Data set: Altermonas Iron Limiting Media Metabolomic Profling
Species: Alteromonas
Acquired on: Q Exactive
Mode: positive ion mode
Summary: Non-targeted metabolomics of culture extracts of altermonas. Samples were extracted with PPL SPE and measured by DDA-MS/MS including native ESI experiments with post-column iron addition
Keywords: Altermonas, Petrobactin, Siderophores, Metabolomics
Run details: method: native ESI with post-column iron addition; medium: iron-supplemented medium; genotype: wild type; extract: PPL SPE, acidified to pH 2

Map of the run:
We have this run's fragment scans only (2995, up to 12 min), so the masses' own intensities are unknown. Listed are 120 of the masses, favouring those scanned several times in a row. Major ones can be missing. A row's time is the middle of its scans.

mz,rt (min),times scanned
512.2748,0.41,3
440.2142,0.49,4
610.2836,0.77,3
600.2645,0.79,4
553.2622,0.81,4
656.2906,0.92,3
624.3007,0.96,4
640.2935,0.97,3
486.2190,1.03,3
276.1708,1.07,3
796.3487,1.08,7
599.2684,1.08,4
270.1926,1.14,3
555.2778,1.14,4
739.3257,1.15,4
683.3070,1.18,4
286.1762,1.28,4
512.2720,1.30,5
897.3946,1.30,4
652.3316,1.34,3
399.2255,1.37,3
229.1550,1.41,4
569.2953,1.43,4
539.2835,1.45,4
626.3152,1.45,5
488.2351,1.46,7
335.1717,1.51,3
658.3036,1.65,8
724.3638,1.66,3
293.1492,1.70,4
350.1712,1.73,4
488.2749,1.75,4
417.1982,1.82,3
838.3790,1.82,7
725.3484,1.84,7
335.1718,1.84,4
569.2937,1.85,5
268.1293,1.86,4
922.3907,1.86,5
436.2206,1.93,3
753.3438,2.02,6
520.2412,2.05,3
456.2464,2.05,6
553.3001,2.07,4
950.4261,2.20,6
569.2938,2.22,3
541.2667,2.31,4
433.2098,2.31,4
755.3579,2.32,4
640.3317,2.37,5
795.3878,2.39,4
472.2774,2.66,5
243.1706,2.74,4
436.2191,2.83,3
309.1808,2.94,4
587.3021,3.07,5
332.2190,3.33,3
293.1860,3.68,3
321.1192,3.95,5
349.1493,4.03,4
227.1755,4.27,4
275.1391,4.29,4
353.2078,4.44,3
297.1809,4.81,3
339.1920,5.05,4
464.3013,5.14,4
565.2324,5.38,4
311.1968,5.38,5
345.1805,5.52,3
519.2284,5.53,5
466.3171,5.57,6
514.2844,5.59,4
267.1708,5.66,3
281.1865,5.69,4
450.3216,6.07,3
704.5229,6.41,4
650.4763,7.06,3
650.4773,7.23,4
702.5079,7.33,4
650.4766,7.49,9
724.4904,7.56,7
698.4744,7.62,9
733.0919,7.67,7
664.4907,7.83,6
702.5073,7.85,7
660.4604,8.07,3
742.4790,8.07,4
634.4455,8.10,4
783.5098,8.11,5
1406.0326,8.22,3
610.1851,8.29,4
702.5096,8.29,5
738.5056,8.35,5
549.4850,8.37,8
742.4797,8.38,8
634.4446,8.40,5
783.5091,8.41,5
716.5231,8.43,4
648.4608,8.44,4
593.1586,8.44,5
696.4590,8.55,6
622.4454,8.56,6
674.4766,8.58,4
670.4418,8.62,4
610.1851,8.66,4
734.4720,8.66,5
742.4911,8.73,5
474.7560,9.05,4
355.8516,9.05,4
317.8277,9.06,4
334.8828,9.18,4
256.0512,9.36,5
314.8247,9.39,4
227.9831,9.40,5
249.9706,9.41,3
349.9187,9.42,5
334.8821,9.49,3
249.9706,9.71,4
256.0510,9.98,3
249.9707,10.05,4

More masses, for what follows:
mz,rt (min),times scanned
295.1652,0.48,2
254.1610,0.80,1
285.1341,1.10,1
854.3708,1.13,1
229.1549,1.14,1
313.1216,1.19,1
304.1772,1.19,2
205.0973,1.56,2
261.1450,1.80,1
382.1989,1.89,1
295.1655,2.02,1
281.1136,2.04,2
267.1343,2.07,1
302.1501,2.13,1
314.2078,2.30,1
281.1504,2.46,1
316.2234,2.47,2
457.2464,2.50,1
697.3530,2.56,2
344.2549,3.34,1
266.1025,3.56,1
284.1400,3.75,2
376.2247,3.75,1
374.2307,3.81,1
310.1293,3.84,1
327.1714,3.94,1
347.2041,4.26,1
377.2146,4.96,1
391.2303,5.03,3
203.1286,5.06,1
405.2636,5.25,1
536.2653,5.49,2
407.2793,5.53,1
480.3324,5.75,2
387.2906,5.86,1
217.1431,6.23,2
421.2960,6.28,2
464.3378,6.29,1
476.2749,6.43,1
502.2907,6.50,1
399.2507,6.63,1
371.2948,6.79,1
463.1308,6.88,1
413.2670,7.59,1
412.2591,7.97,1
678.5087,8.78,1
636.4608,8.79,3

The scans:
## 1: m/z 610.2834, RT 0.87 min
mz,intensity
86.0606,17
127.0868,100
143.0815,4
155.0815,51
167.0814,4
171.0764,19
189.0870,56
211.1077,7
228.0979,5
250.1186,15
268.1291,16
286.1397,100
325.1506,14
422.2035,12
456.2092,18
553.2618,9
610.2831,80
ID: Tentatively NCC(=O)N1CCCC1C(=O)N1CC(O)CC1C(=O)NCC(=O)N1CCCC1C(=O)N1CC(O)CC1C(=O)NCC(=O)O or a related isomer (C26H39N7O10, [M+H]+).
Assigned peaks:
610.2831 precursor
553.2618 C24H37N6O9+
456.2092 C19H30N5O8+
286.1397 C12H20N3O5+
268.1291 C12H18N3O4+
250.1186 C12H16N3O3+
228.0979 C9H14N3O4+
211.1077 C10H15N2O3+
189.0870 C7H13N2O4+
171.0764 C7H11N2O3+
167.0814 C8H11N2O2+
155.0815 C7H11N2O2+
143.0815 C6H11N2O2+
127.0868 C6H11N2O+
86.0606 C4H8NO+

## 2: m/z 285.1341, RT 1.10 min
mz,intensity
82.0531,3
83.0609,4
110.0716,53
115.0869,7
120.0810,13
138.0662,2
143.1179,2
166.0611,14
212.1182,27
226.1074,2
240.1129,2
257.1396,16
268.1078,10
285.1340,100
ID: [M+H]+ of C15H16N4O2; probably CYCLO(-HIS-PHE), O=C1NC(Cc2cnc[nH]2)C(=O)NC1Cc1ccccc1 or a near isomer. Class: Carboxylic acids and derivatives.
Assigned peaks:
285.1340 precursor
268.1078 C15H14N3O2+
257.1396 C14H17N4O+
240.1129 C14H14N3O+
212.1182 C13H14N3+
166.0611 C7H8N3O2+
138.0662 C6H8N3O+
120.0810 C8H10N+
115.0869 C5H11N2O+
110.0716 C5H8N3+
83.0609 C4H7N2+

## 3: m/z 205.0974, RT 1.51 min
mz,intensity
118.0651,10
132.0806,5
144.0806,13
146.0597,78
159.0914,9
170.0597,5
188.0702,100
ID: [M+H]+ of Tryptophan (C11H12N2O2); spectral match. c1(CC(N)C(=O)O)c[nH]c2ccccc12 Alternative with the same formula: O=C(O)CNCc1c[nH]c2ccccc12.
Assigned peaks:
188.0702 C11H10NO2+
170.0597 C11H8NO+
159.0914 C10H11N2+
146.0597 C9H8NO+
144.0806 C10H10N+
132.0806 C9H10N+
118.0651 C8H8N+

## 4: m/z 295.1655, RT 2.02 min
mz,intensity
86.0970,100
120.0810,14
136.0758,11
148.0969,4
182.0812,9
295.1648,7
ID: Tentatively H-Leu-Tyr-OH, CC(C)CC(N)C(=O)NC(Cc1ccc(O)cc1)C(=O)O or a related isomer (C15H22N2O4, [M+H]+). Class: Carboxylic acids and derivatives.
Assigned peaks:
295.1648 precursor
182.0812 C9H12NO3+
148.0969 C6H14NO3+
136.0758 C8H10NO+
120.0810 C8H10N+
86.0970 C5H12N+

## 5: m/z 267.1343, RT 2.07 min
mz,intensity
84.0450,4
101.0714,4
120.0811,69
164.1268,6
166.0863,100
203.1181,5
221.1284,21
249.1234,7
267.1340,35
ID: [M+H]+ of C13H18N2O4; probably H-Thr-Phe-OH, CC(O)C(N)C(=O)NC(Cc1ccccc1)C(=O)O or a near isomer. Class: Carboxylic acids and derivatives.
Assigned peaks:
267.1340 precursor
249.1234 C13H17N2O3+
221.1284 C12H17N2O2+
203.1181 C12H15N2O+
166.0863 C9H12NO2+
120.0811 C8H10N+
101.0714 C4H9N2O+
84.0450 C4H6NO+

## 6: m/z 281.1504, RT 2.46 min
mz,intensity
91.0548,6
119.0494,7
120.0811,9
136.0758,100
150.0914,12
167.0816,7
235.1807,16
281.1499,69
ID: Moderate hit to Tyrosyl-Valine, CC(C)C(NC(=O)C(N)Cc1ccc(O)cc1)C(=O)O; C14H20N2O4 as [M+H]+. The formula is firmer than the structure.
Assigned peaks:
281.1499 precursor
136.0758 C8H10NO+
120.0811 C8H10N+
119.0494 C8H7O+
91.0548 C7H7+

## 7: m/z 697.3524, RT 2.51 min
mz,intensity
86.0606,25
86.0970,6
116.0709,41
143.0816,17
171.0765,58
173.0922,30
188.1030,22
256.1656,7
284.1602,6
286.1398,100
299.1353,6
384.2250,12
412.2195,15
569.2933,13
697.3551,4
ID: Tentatively CC(C)CC(NC(=O)CNC(=O)C1CC(O)CN1C(=O)C(C)NC(=O)CN)C(=O)N1CC(O)CC1C(=O)NCC(=O)N1CCCC1C(=O)O or a related isomer (C30H48N8O11, [M+H]+).
Ranked candidates for C30H48N8O11 [M+H]+:
11% CC(C)CC(NC(=O)CNC(=O)C1CC(O)CN1C(=O)C(C)NC(=O)CN)C(=O)N1CC(O)CC1C(=O)NCC(=O)N1CCCC1C(=O)O
89% none of these
Assigned peaks:
697.3551 precursor
569.2933 C25H41N6O9+
384.2250 C17H30N5O5+
286.1398 C12H20N3O5+
284.1602 C13H22N3O4+
256.1656 C12H22N3O3+
188.1030 C7H14N3O3+
173.0922 C7H13N2O3+
171.0765 C7H11N2O3+
143.0816 C6H11N2O2+
116.0709 C5H10NO2+
86.0970 C5H12N+
86.0606 C4H8NO+

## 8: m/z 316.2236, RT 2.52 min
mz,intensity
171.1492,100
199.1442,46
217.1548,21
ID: Tentatively CC(C)C(N)C(=O)NC(C(=O)NC(C(=O)O)C(C)C)C(C)C or a related isomer (C15H29N3O4, [M+H]+).
Ranked candidates for C15H29N3O4 [M+H]+:
44% CC(C)C(N)C(=O)NC(C(=O)NC(C(=O)O)C(C)C)C(C)C
56% none of these
Assigned peaks:
217.1548 C10H21N2O3+
199.1442 C10H19N2O2+
171.1492 C9H19N2O+

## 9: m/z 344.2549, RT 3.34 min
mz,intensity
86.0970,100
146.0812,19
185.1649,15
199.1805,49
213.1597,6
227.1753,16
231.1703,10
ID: Tentatively Val-Leu-Ile, CCC(C)C(NC(=O)C(CC(C)C)NC(=O)C(N)C(C)C)C(=O)O or a related isomer (C17H33N3O4, [M+H]+).
Assigned peaks:
231.1703 C11H23N2O3+
227.1753 C12H23N2O2+
213.1597 C11H21N2O2+
199.1805 C11H23N2O+
185.1649 C10H21N2O+
146.0812 C6H12NO3+
86.0970 C5H12N+

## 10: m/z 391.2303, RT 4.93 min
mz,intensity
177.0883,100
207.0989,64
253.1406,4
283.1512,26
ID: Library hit: Hexa(methoxymethyl)melamine; C15H30N6O6; [M+H]+; COCN(COC)c1nc(N(COC)COC)nc(N(COC)COC)n1.
Assigned peaks:
253.1406 C9H21N2O6+
207.0989 C8H11N6O+
177.0883 C7H9N6+

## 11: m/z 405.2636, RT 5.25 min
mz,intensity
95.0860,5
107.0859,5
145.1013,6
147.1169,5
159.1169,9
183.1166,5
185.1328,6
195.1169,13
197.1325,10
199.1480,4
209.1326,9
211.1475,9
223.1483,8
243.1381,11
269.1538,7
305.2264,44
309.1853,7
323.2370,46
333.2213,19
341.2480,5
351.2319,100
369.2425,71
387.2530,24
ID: [M+H]+ of 3a-7,12-diketo-cholanic-acid (C24H36O5); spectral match. CC(CCC(=O)O)C1CCC2C3C(=O)CC4CC(O)CCC4(C)C3CC(=O)C12C.
Assigned peaks:
387.2530 C24H35O4+
369.2425 C24H33O3+
351.2319 C24H31O2+
341.2480 C23H33O2+
333.2213 C24H29O+
323.2370 C23H31O+
309.1853 C21H25O2+
305.2264 C23H29+
243.1381 C16H19O2+
211.1475 C16H19+
209.1326 C16H17+
199.1480 C15H19+
197.1325 C15H17+
195.1169 C15H15+
185.1328 C14H17+
183.1166 C14H15+
159.1169 C12H15+
147.1169 C11H15+
145.1013 C11H13+
107.0859 C8H11+
95.0860 C7H11+

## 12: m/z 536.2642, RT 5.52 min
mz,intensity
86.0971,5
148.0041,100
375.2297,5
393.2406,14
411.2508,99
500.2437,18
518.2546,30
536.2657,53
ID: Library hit: CC(CCC(=O)NCCS(=O)(=O)O)C1CCC2C3C(O)CC4CC(=O)CCC4(C)C3CC(O)C12C; C26H43NO7S; [M+Na]+.
Assigned peaks:
536.2657 precursor
411.2508 C24H36NaO4+

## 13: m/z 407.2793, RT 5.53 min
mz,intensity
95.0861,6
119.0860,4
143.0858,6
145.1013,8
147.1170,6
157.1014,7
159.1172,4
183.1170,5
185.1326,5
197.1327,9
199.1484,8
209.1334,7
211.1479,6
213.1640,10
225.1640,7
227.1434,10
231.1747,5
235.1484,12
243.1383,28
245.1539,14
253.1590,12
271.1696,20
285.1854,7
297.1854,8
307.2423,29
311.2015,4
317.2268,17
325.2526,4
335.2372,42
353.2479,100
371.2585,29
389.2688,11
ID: 3-alpha-7-beta-12-keto, C24H38O5, [M+H]+, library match (level 2). SMILES CC(CCC(=O)O)C1CCC2C3C(O)CC4CC(O)CCC4(C)C3CC(=O)C12C.
Assigned peaks:
389.2688 C24H37O4+
371.2585 C24H35O3+
353.2479 C24H33O2+
335.2372 C24H31O+
325.2526 C23H33O+
317.2268 C24H29+
307.2423 C23H31+
245.1539 C16H21O2+
231.1747 C16H23O+
213.1640 C16H21+
211.1479 C16H19+
209.1334 C16H17+
199.1484 C15H19+
197.1327 C15H17+
185.1326 C14H17+
183.1170 C14H15+
159.1172 C12H15+
157.1014 C12H13+
147.1170 C11H15+
145.1013 C11H13+
143.0858 C11H11+
119.0860 C9H11+
95.0861 C7H11+

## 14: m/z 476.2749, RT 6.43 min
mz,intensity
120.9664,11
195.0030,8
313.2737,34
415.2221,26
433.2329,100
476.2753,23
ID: Lipid LPE 16:0 (C21H44NO7P, [M+Na]+), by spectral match. Branching and the place of the chain on the backbone are not determined.
Assigned peaks:
476.2753 precursor
433.2329 C19H39NaO7P+
415.2221 C19H37NaO6P+
313.2737 C19H37O3+
195.0030 C3H9NaO6P+

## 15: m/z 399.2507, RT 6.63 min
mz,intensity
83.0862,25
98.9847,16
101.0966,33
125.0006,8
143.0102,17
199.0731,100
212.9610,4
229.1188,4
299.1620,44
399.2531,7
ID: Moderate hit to Tri(butoxyethyl)phosphate, CCCCOCCOP(=O)(OCCOCCCC)OCCOCCCC; C18H39O7P as [M+H]+. The formula is firmer than the structure.
Assigned peaks:
399.2531 precursor
299.1620 C12H28O6P+
199.0731 C6H16O5P+
143.0102 C2H8O5P+
125.0006 C2H6O4P+
101.0966 C6H13O+
98.9847 H4O4P+
83.0862 C6H11+

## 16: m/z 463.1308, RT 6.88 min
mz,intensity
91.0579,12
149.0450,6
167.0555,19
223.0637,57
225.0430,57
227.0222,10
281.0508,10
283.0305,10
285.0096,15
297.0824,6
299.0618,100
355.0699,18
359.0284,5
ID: [M+H-2H2O]+ of C23H25F3N2O5S; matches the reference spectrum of CC1CN(c2ccc(OC(F)(F)F)cc2)CC(C)N1S(=O)(=O)c1cccc2c1CC(C(=O)O)C2. Isomers are not excluded.
Assigned peaks:
355.0699 C19H10F3N2O2+
299.0618 C16H13NO3S+•
297.0824 C20H10FN2+
91.0579 C4H11S+

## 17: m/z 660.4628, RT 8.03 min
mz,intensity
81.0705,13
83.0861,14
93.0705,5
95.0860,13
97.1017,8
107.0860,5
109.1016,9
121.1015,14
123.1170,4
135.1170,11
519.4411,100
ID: phosphatidylethanolamine; PE 30:2; C35H66NO8P; [M+H]+.
Assigned peaks:
519.4411 C33H59O4+
135.1170 C10H15+
123.1170 C9H15+
121.1015 C9H13+
109.1016 C8H13+
107.0860 C8H11+
97.1017 C7H13+
95.0860 C7H11+
93.0705 C7H9+
83.0861 C6H11+
81.0705 C6H9+

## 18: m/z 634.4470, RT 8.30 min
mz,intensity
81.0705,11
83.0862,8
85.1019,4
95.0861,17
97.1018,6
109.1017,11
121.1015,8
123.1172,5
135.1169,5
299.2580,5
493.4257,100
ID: phosphatidylethanolamine; PE 28:1; C33H64NO8P; [M+H]+. Only the total of carbons and double bonds is known.
Assigned peaks:
493.4257 C31H57O4+
299.2580 C18H35O3+
135.1169 C10H15+
123.1172 C9H15+
121.1015 C9H13+
109.1017 C8H13+
97.1018 C7H13+
95.0861 C7H11+
85.1019 C6H13+
83.0862 C6H11+
81.0705 C6H9+

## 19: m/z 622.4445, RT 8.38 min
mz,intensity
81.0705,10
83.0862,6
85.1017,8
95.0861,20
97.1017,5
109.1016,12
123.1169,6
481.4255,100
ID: [M+H]+ of PE 27:0, C32H64NO8P (rule-based lipid annotation). Only the total of carbons and double bonds is known.
Assigned peaks:
481.4255 C30H57O4+
123.1169 C9H15+
109.1016 C8H13+
97.1017 C7H13+
95.0861 C7H11+
85.1017 C6H13+
83.0862 C6H11+
81.0705 C6H9+

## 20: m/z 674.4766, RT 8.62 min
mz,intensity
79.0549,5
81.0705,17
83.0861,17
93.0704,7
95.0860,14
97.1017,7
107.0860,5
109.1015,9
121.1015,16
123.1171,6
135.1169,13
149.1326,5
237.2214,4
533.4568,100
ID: [M+H]+ of PE 31:2, C36H68NO8P (rule-based lipid annotation). Only the total of carbons and double bonds is known.
Assigned peaks:
533.4568 C34H61O4+
237.2214 C16H29O+
149.1326 C11H17+
135.1169 C10H15+
123.1171 C9H15+
121.1015 C9H13+
109.1015 C8H13+
107.0860 C8H11+
97.1017 C7H13+
95.0860 C7H11+
93.0704 C7H9+
83.0861 C6H11+
81.0705 C6H9+
79.0549 C6H7+

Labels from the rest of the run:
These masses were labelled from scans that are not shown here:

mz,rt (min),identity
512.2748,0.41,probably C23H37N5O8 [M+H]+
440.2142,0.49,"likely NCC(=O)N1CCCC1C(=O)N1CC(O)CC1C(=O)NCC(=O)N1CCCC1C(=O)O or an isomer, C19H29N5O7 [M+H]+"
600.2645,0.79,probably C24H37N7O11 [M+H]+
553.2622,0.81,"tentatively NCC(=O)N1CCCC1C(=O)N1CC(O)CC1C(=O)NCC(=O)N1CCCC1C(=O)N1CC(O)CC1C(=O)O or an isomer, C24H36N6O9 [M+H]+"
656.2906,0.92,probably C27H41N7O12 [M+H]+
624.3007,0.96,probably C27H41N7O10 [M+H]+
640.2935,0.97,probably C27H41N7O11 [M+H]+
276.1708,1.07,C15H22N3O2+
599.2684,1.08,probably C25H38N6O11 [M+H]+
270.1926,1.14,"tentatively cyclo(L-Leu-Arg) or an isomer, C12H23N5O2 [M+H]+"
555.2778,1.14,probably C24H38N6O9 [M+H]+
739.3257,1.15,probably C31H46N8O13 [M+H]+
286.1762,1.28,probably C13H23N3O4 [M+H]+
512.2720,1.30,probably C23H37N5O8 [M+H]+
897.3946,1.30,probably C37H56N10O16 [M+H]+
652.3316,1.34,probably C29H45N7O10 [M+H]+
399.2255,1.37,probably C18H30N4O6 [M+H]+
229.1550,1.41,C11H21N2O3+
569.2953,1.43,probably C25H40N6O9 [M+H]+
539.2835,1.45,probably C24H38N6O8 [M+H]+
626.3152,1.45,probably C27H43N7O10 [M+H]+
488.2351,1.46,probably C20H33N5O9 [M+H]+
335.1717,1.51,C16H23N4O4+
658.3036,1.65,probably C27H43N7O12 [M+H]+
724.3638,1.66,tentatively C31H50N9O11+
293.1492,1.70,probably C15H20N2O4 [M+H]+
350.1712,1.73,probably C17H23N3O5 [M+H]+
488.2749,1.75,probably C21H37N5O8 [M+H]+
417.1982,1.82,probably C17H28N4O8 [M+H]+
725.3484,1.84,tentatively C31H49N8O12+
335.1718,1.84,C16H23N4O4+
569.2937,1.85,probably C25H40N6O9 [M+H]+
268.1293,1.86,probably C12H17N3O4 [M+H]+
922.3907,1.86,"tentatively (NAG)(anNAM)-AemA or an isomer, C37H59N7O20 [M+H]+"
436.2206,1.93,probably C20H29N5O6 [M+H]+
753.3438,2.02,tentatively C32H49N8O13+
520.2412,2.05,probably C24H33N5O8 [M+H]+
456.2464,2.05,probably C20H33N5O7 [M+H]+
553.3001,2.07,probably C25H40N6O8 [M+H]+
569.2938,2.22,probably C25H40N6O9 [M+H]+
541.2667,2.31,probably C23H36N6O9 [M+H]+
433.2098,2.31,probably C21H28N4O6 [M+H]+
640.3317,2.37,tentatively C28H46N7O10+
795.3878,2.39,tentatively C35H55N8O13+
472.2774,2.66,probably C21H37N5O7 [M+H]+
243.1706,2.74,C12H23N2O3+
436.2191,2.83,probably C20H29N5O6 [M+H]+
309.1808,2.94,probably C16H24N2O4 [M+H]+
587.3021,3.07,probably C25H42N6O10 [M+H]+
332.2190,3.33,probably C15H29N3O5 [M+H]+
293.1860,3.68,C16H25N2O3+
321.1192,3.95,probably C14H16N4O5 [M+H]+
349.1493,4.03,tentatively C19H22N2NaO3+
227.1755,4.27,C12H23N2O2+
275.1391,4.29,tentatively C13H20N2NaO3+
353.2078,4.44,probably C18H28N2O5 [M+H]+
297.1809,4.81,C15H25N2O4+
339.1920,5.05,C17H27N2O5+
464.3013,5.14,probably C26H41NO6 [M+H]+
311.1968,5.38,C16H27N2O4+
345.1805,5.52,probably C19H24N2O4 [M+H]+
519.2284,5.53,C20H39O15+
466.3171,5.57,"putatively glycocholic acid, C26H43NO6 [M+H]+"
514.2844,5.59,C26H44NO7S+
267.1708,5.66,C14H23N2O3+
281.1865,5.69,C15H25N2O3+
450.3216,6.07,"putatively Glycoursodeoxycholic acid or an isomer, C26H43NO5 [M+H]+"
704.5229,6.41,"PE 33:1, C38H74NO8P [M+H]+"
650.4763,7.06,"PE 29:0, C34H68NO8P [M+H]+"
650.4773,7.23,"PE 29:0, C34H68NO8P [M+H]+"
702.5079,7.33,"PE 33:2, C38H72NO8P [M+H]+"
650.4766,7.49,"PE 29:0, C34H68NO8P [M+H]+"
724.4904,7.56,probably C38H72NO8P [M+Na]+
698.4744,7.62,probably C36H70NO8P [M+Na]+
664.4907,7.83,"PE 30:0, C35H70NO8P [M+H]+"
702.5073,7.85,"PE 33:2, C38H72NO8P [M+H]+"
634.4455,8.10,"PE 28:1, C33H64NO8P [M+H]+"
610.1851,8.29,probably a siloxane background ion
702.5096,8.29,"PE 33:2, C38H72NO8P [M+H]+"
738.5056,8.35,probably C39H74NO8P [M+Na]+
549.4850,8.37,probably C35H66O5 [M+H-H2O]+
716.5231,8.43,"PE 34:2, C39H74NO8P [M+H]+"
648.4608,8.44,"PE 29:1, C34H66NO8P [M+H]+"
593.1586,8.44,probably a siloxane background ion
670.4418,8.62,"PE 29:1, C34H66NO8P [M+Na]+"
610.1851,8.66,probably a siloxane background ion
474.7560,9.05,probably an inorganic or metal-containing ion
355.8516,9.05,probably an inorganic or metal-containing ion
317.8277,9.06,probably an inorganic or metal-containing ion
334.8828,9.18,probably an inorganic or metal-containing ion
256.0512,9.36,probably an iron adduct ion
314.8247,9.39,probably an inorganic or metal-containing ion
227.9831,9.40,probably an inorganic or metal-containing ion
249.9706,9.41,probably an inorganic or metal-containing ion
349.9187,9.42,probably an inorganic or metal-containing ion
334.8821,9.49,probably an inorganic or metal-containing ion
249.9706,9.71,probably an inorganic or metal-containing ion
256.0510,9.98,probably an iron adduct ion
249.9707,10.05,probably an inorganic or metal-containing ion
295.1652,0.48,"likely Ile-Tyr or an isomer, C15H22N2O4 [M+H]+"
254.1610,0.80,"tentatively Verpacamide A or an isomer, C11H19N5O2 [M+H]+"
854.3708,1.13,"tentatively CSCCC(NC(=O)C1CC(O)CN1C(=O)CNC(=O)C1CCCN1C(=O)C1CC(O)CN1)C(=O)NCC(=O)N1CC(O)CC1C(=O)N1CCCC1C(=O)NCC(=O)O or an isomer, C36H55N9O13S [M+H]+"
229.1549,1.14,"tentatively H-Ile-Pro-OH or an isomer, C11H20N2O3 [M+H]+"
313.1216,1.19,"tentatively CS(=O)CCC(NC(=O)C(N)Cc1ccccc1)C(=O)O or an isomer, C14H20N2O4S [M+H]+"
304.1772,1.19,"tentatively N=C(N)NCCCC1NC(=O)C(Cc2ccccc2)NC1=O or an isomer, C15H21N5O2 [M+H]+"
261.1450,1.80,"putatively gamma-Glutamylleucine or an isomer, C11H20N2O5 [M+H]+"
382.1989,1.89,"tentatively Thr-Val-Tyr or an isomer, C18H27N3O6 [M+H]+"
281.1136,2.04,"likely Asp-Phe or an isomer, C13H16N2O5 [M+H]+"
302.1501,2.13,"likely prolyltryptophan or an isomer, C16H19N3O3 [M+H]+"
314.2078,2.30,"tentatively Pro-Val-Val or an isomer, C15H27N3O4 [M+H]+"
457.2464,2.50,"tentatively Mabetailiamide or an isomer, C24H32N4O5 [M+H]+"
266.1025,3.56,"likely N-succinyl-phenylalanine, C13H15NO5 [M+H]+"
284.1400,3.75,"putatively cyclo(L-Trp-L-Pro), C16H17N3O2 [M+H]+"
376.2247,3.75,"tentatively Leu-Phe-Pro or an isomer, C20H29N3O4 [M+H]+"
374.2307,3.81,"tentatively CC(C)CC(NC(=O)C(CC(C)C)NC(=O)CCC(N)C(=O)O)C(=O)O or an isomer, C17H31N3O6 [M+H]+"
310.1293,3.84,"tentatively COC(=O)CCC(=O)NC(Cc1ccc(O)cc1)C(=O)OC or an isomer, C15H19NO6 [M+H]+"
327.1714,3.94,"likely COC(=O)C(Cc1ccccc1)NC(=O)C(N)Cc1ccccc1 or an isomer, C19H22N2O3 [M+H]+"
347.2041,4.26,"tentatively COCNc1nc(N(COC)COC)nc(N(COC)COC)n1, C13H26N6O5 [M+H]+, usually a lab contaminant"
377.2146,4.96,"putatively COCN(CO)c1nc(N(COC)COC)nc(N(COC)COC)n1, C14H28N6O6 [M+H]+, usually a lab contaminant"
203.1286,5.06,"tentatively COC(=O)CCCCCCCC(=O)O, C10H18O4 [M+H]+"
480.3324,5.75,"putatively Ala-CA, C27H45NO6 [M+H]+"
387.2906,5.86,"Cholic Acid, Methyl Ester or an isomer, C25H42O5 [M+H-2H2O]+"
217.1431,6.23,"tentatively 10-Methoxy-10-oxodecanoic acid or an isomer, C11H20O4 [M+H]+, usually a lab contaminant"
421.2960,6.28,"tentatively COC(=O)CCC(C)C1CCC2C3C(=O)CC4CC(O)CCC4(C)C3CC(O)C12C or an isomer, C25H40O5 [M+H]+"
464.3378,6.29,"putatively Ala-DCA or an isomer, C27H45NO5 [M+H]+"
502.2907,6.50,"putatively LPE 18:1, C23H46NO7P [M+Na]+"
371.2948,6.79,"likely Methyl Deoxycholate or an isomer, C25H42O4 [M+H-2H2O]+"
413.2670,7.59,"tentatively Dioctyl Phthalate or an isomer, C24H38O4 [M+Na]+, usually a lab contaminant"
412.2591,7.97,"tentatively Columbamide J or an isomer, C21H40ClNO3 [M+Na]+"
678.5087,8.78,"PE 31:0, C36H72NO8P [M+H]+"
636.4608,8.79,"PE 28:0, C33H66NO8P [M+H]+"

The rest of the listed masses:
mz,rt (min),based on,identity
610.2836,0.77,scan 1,"tentatively NCC(=O)N1CCCC1C(=O)N1CC(O)CC1C(=O)NCC(=O)N1CCCC1C(=O)N1CC(O)CC1C(=O)NCC(=O)O or an isomer, C26H39N7O10 [M+H]+"
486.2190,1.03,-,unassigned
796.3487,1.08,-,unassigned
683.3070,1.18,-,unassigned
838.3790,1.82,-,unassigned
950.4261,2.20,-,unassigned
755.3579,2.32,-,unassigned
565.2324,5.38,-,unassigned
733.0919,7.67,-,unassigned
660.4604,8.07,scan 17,"PE 30:2, C35H66NO8P [M+H]+"
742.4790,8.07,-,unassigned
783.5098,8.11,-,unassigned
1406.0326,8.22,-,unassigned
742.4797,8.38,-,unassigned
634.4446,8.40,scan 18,"PE 28:1, C33H64NO8P [M+H]+"
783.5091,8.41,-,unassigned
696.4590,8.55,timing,probably [M+Na]+ of the molecule that gives 674.4766 (PE 31:2)
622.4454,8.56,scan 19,"PE 27:0, C32H64NO8P [M+H]+"
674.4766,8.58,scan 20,"PE 31:2, C36H68NO8P [M+H]+"
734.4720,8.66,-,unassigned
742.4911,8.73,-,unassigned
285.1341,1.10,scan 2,"likely CYCLO(-HIS-PHE) or an isomer, C15H16N4O2 [M+H]+"
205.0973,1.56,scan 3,"putatively Tryptophan or an isomer, C11H12N2O2 [M+H]+"
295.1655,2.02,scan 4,"tentatively H-Leu-Tyr-OH or an isomer, C15H22N2O4 [M+H]+"
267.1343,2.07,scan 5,"likely H-Thr-Phe-OH or an isomer, C13H18N2O4 [M+H]+"
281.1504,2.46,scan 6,"tentatively Tyrosyl-Valine or an isomer, C14H20N2O4 [M+H]+"
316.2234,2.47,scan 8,"tentatively CC(C)C(N)C(=O)NC(C(=O)NC(C(=O)O)C(C)C)C(C)C or an isomer, C15H29N3O4 [M+H]+"
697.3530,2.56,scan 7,"tentatively CC(C)CC(NC(=O)CNC(=O)C1CC(O)CN1C(=O)C(C)NC(=O)CN)C(=O)N1CC(O)CC1C(=O)NCC(=O)N1CCCC1C(=O)O or an isomer, C30H48N8O11 [M+H]+"
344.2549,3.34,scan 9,"tentatively Val-Leu-Ile or an isomer, C17H33N3O4 [M+H]+"
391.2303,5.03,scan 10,"putatively Hexa(methoxymethyl)melamine, C15H30N6O6 [M+H]+, usually a lab contaminant"
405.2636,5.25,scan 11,"putatively 3a-7,12-diketo-cholanic-acid, C24H36O5 [M+H]+"
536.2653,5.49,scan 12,"putatively CC(CCC(=O)NCCS(=O)(=O)O)C1CCC2C3C(O)CC4CC(=O)CCC4(C)C3CC(O)C12C, C26H43NO7S [M+Na]+"
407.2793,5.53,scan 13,"putatively 3-alpha-7-beta-12-keto, C24H38O5 [M+H]+"
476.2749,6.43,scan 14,"putatively LPE 16:0, C21H44NO7P [M+Na]+"
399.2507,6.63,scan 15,"tentatively Tri(butoxyethyl)phosphate or an isomer, C18H39O7P [M+H]+, usually a lab contaminant"
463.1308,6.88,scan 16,"putatively CC1CN(c2ccc(OC(F)(F)F)cc2)CC(C)N1S(=O)(=O)c1cccc2c1CC(C(=O)O)C2, C23H25F3N2O5S [M+H-2H2O]+"

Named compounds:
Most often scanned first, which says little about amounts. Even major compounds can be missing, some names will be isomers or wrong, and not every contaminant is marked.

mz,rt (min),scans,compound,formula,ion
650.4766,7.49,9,PE 29:0,C34H68NO8P,[M+H]+
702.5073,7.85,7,PE 33:2,C38H72NO8P,[M+H]+
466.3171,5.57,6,putatively glycocholic acid,C26H43NO6,[M+H]+
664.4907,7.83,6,PE 30:0,C35H70NO8P,[M+H]+
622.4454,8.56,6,PE 27:0,C32H64NO8P,[M+H]+
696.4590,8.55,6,PE 31:2,C36H68NO8P,probably [M+Na]+
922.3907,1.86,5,tentatively (NAG)(anNAM)-AemA or an isomer,C37H59N7O20,[M+H]+
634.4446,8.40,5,PE 28:1,C33H64NO8P,[M+H]+
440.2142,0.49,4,likely NCC(=O)N1CCCC1C(=O)N1CC(O)CC1C(=O)NCC(=O)N1CCCC1C(=O)O or an isomer,C19H29N5O7,[M+H]+
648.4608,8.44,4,PE 29:1,C34H66NO8P,[M+H]+
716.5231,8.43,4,PE 34:2,C39H74NO8P,[M+H]+
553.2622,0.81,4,tentatively NCC(=O)N1CCCC1C(=O)N1CC(O)CC1C(=O)NCC(=O)N1CCCC1C(=O)N1CC(O)CC1C(=O)O or an isomer,C24H36N6O9,[M+H]+
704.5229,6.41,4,PE 33:1,C38H74NO8P,[M+H]+
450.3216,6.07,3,putatively Glycoursodeoxycholic acid or an isomer,C26H43NO5,[M+H]+
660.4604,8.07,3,PE 30:2,C35H66NO8P,[M+H]+
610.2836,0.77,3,tentatively NCC(=O)N1CCCC1C(=O)N1CC(O)CC1C(=O)NCC(=O)N1CCCC1C(=O)N1CC(O)CC1C(=O)NCC(=O)O or an isomer,C26H39N7O10,[M+H]+
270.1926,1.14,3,tentatively cyclo(L-Leu-Arg) or an isomer,C12H23N5O2,[M+H]+
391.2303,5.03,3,"putatively Hexa(methoxymethyl)melamine, usually a lab contaminant",C15H30N6O6,[M+H]+
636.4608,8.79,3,PE 28:0,C33H66NO8P,[M+H]+
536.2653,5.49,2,putatively CC(CCC(=O)NCCS(=O)(=O)O)C1CCC2C3C(O)CC4CC(=O)CCC4(C)C3CC(O)C12C,C26H43NO7S,[M+Na]+
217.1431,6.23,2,"tentatively 10-Methoxy-10-oxodecanoic acid or an isomer, usually a lab contaminant",C11H20O4,[M+H]+
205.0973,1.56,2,putatively Tryptophan or an isomer,C11H12N2O2,[M+H]+
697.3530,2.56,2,tentatively CC(C)CC(NC(=O)CNC(=O)C1CC(O)CN1C(=O)C(C)NC(=O)CN)C(=O)N1CC(O)CC1C(=O)NCC(=O)N1CCCC1C(=O)O or an isomer,C30H48N8O11,[M+H]+
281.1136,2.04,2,likely Asp-Phe or an isomer,C13H16N2O5,[M+H]+
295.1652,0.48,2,likely Ile-Tyr or an isomer,C15H22N2O4,[M+H]+
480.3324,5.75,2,putatively Ala-CA,C27H45NO6,[M+H]+
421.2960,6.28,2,tentatively COC(=O)CCC(C)C1CCC2C3C(=O)CC4CC(O)CCC4(C)C3CC(O)C12C or an isomer,C25H40O5,[M+H]+
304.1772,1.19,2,tentatively N=C(N)NCCCC1NC(=O)C(Cc2ccccc2)NC1=O or an isomer,C15H21N5O2,[M+H]+
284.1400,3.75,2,putatively cyclo(L-Trp-L-Pro),C16H17N3O2,[M+H]+
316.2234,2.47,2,tentatively CC(C)C(N)C(=O)NC(C(=O)NC(C(=O)O)C(C)C)C(C)C or an isomer,C15H29N3O4,[M+H]+
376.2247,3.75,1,tentatively Leu-Phe-Pro or an isomer,C20H29N3O4,[M+H]+
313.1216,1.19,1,tentatively CS(=O)CCC(NC(=O)C(N)Cc1ccccc1)C(=O)O or an isomer,C14H20N2O4S,[M+H]+
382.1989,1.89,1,tentatively Thr-Val-Tyr or an isomer,C18H27N3O6,[M+H]+
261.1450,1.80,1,putatively gamma-Glutamylleucine or an isomer,C11H20N2O5,[M+H]+
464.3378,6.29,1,putatively Ala-DCA or an isomer,C27H45NO5,[M+H]+
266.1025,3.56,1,likely N-succinyl-phenylalanine,C13H15NO5,[M+H]+
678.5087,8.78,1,PE 31:0,C36H72NO8P,[M+H]+
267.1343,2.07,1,likely H-Thr-Phe-OH or an isomer,C13H18N2O4,[M+H]+
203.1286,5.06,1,tentatively COC(=O)CCCCCCCC(=O)O,C10H18O4,[M+H]+
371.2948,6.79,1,likely Methyl Deoxycholate or an isomer,C25H42O4,[M+H-2H2O]+
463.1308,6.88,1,putatively CC1CN(c2ccc(OC(F)(F)F)cc2)CC(C)N1S(=O)(=O)c1cccc2c1CC(C(=O)O)C2,C23H25F3N2O5S,[M+H-2H2O]+
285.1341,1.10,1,likely CYCLO(-HIS-PHE) or an isomer,C15H16N4O2,[M+H]+
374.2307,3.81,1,tentatively CC(C)CC(NC(=O)C(CC(C)C)NC(=O)CCC(N)C(=O)O)C(=O)O or an isomer,C17H31N3O6,[M+H]+
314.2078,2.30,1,tentatively Pro-Val-Val or an isomer,C15H27N3O4,[M+H]+
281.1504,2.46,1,tentatively Tyrosyl-Valine or an isomer,C14H20N2O4,[M+H]+
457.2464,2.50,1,tentatively Mabetailiamide or an isomer,C24H32N4O5,[M+H]+
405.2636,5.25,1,"putatively 3a-7,12-diketo-cholanic-acid",C24H36O5,[M+H]+
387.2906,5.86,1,"Cholic Acid, Methyl Ester or an isomer",C25H42O5,[M+H-2H2O]+
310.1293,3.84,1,tentatively COC(=O)CCC(=O)NC(Cc1ccc(O)cc1)C(=O)OC or an isomer,C15H19NO6,[M+H]+
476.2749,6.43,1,putatively LPE 16:0,C21H44NO7P,[M+Na]+
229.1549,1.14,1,tentatively H-Ile-Pro-OH or an isomer,C11H20N2O3,[M+H]+
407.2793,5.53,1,putatively 3-alpha-7-beta-12-keto,C24H38O5,[M+H]+
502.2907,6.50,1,putatively LPE 18:1,C23H46NO7P,[M+Na]+
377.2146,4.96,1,"putatively COCN(CO)c1nc(N(COC)COC)nc(N(COC)COC)n1, usually a lab contaminant",C14H28N6O6,[M+H]+
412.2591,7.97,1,tentatively Columbamide J or an isomer,C21H40ClNO3,[M+Na]+
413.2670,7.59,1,"tentatively Dioctyl Phthalate or an isomer, usually a lab contaminant",C24H38O4,[M+Na]+
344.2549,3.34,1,tentatively Val-Leu-Ile or an isomer,C17H33N3O4,[M+H]+
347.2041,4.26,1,"tentatively COCNc1nc(N(COC)COC)nc(N(COC)COC)n1, usually a lab contaminant",C13H26N6O5,[M+H]+
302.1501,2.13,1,likely prolyltryptophan or an isomer,C16H19N3O3,[M+H]+
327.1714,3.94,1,likely COC(=O)C(Cc1ccccc1)NC(=O)C(N)Cc1ccccc1 or an isomer,C19H22N2O3,[M+H]+
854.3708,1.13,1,tentatively CSCCC(NC(=O)C1CC(O)CN1C(=O)CNC(=O)C1CCCN1C(=O)C1CC(O)CN1)C(=O)NCC(=O)N1CC(O)CC1C(=O)N1CCCC1C(=O)NCC(=O)O or an isomer,C36H55N9O13S,[M+H]+
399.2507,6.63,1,"tentatively Tri(butoxyethyl)phosphate or an isomer, usually a lab contaminant",C18H39O7P,[M+H]+
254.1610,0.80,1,tentatively Verpacamide A or an isomer,C11H19N5O2,[M+H]+
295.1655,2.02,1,tentatively H-Leu-Tyr-OH or an isomer,C15H22N2O4,[M+H]+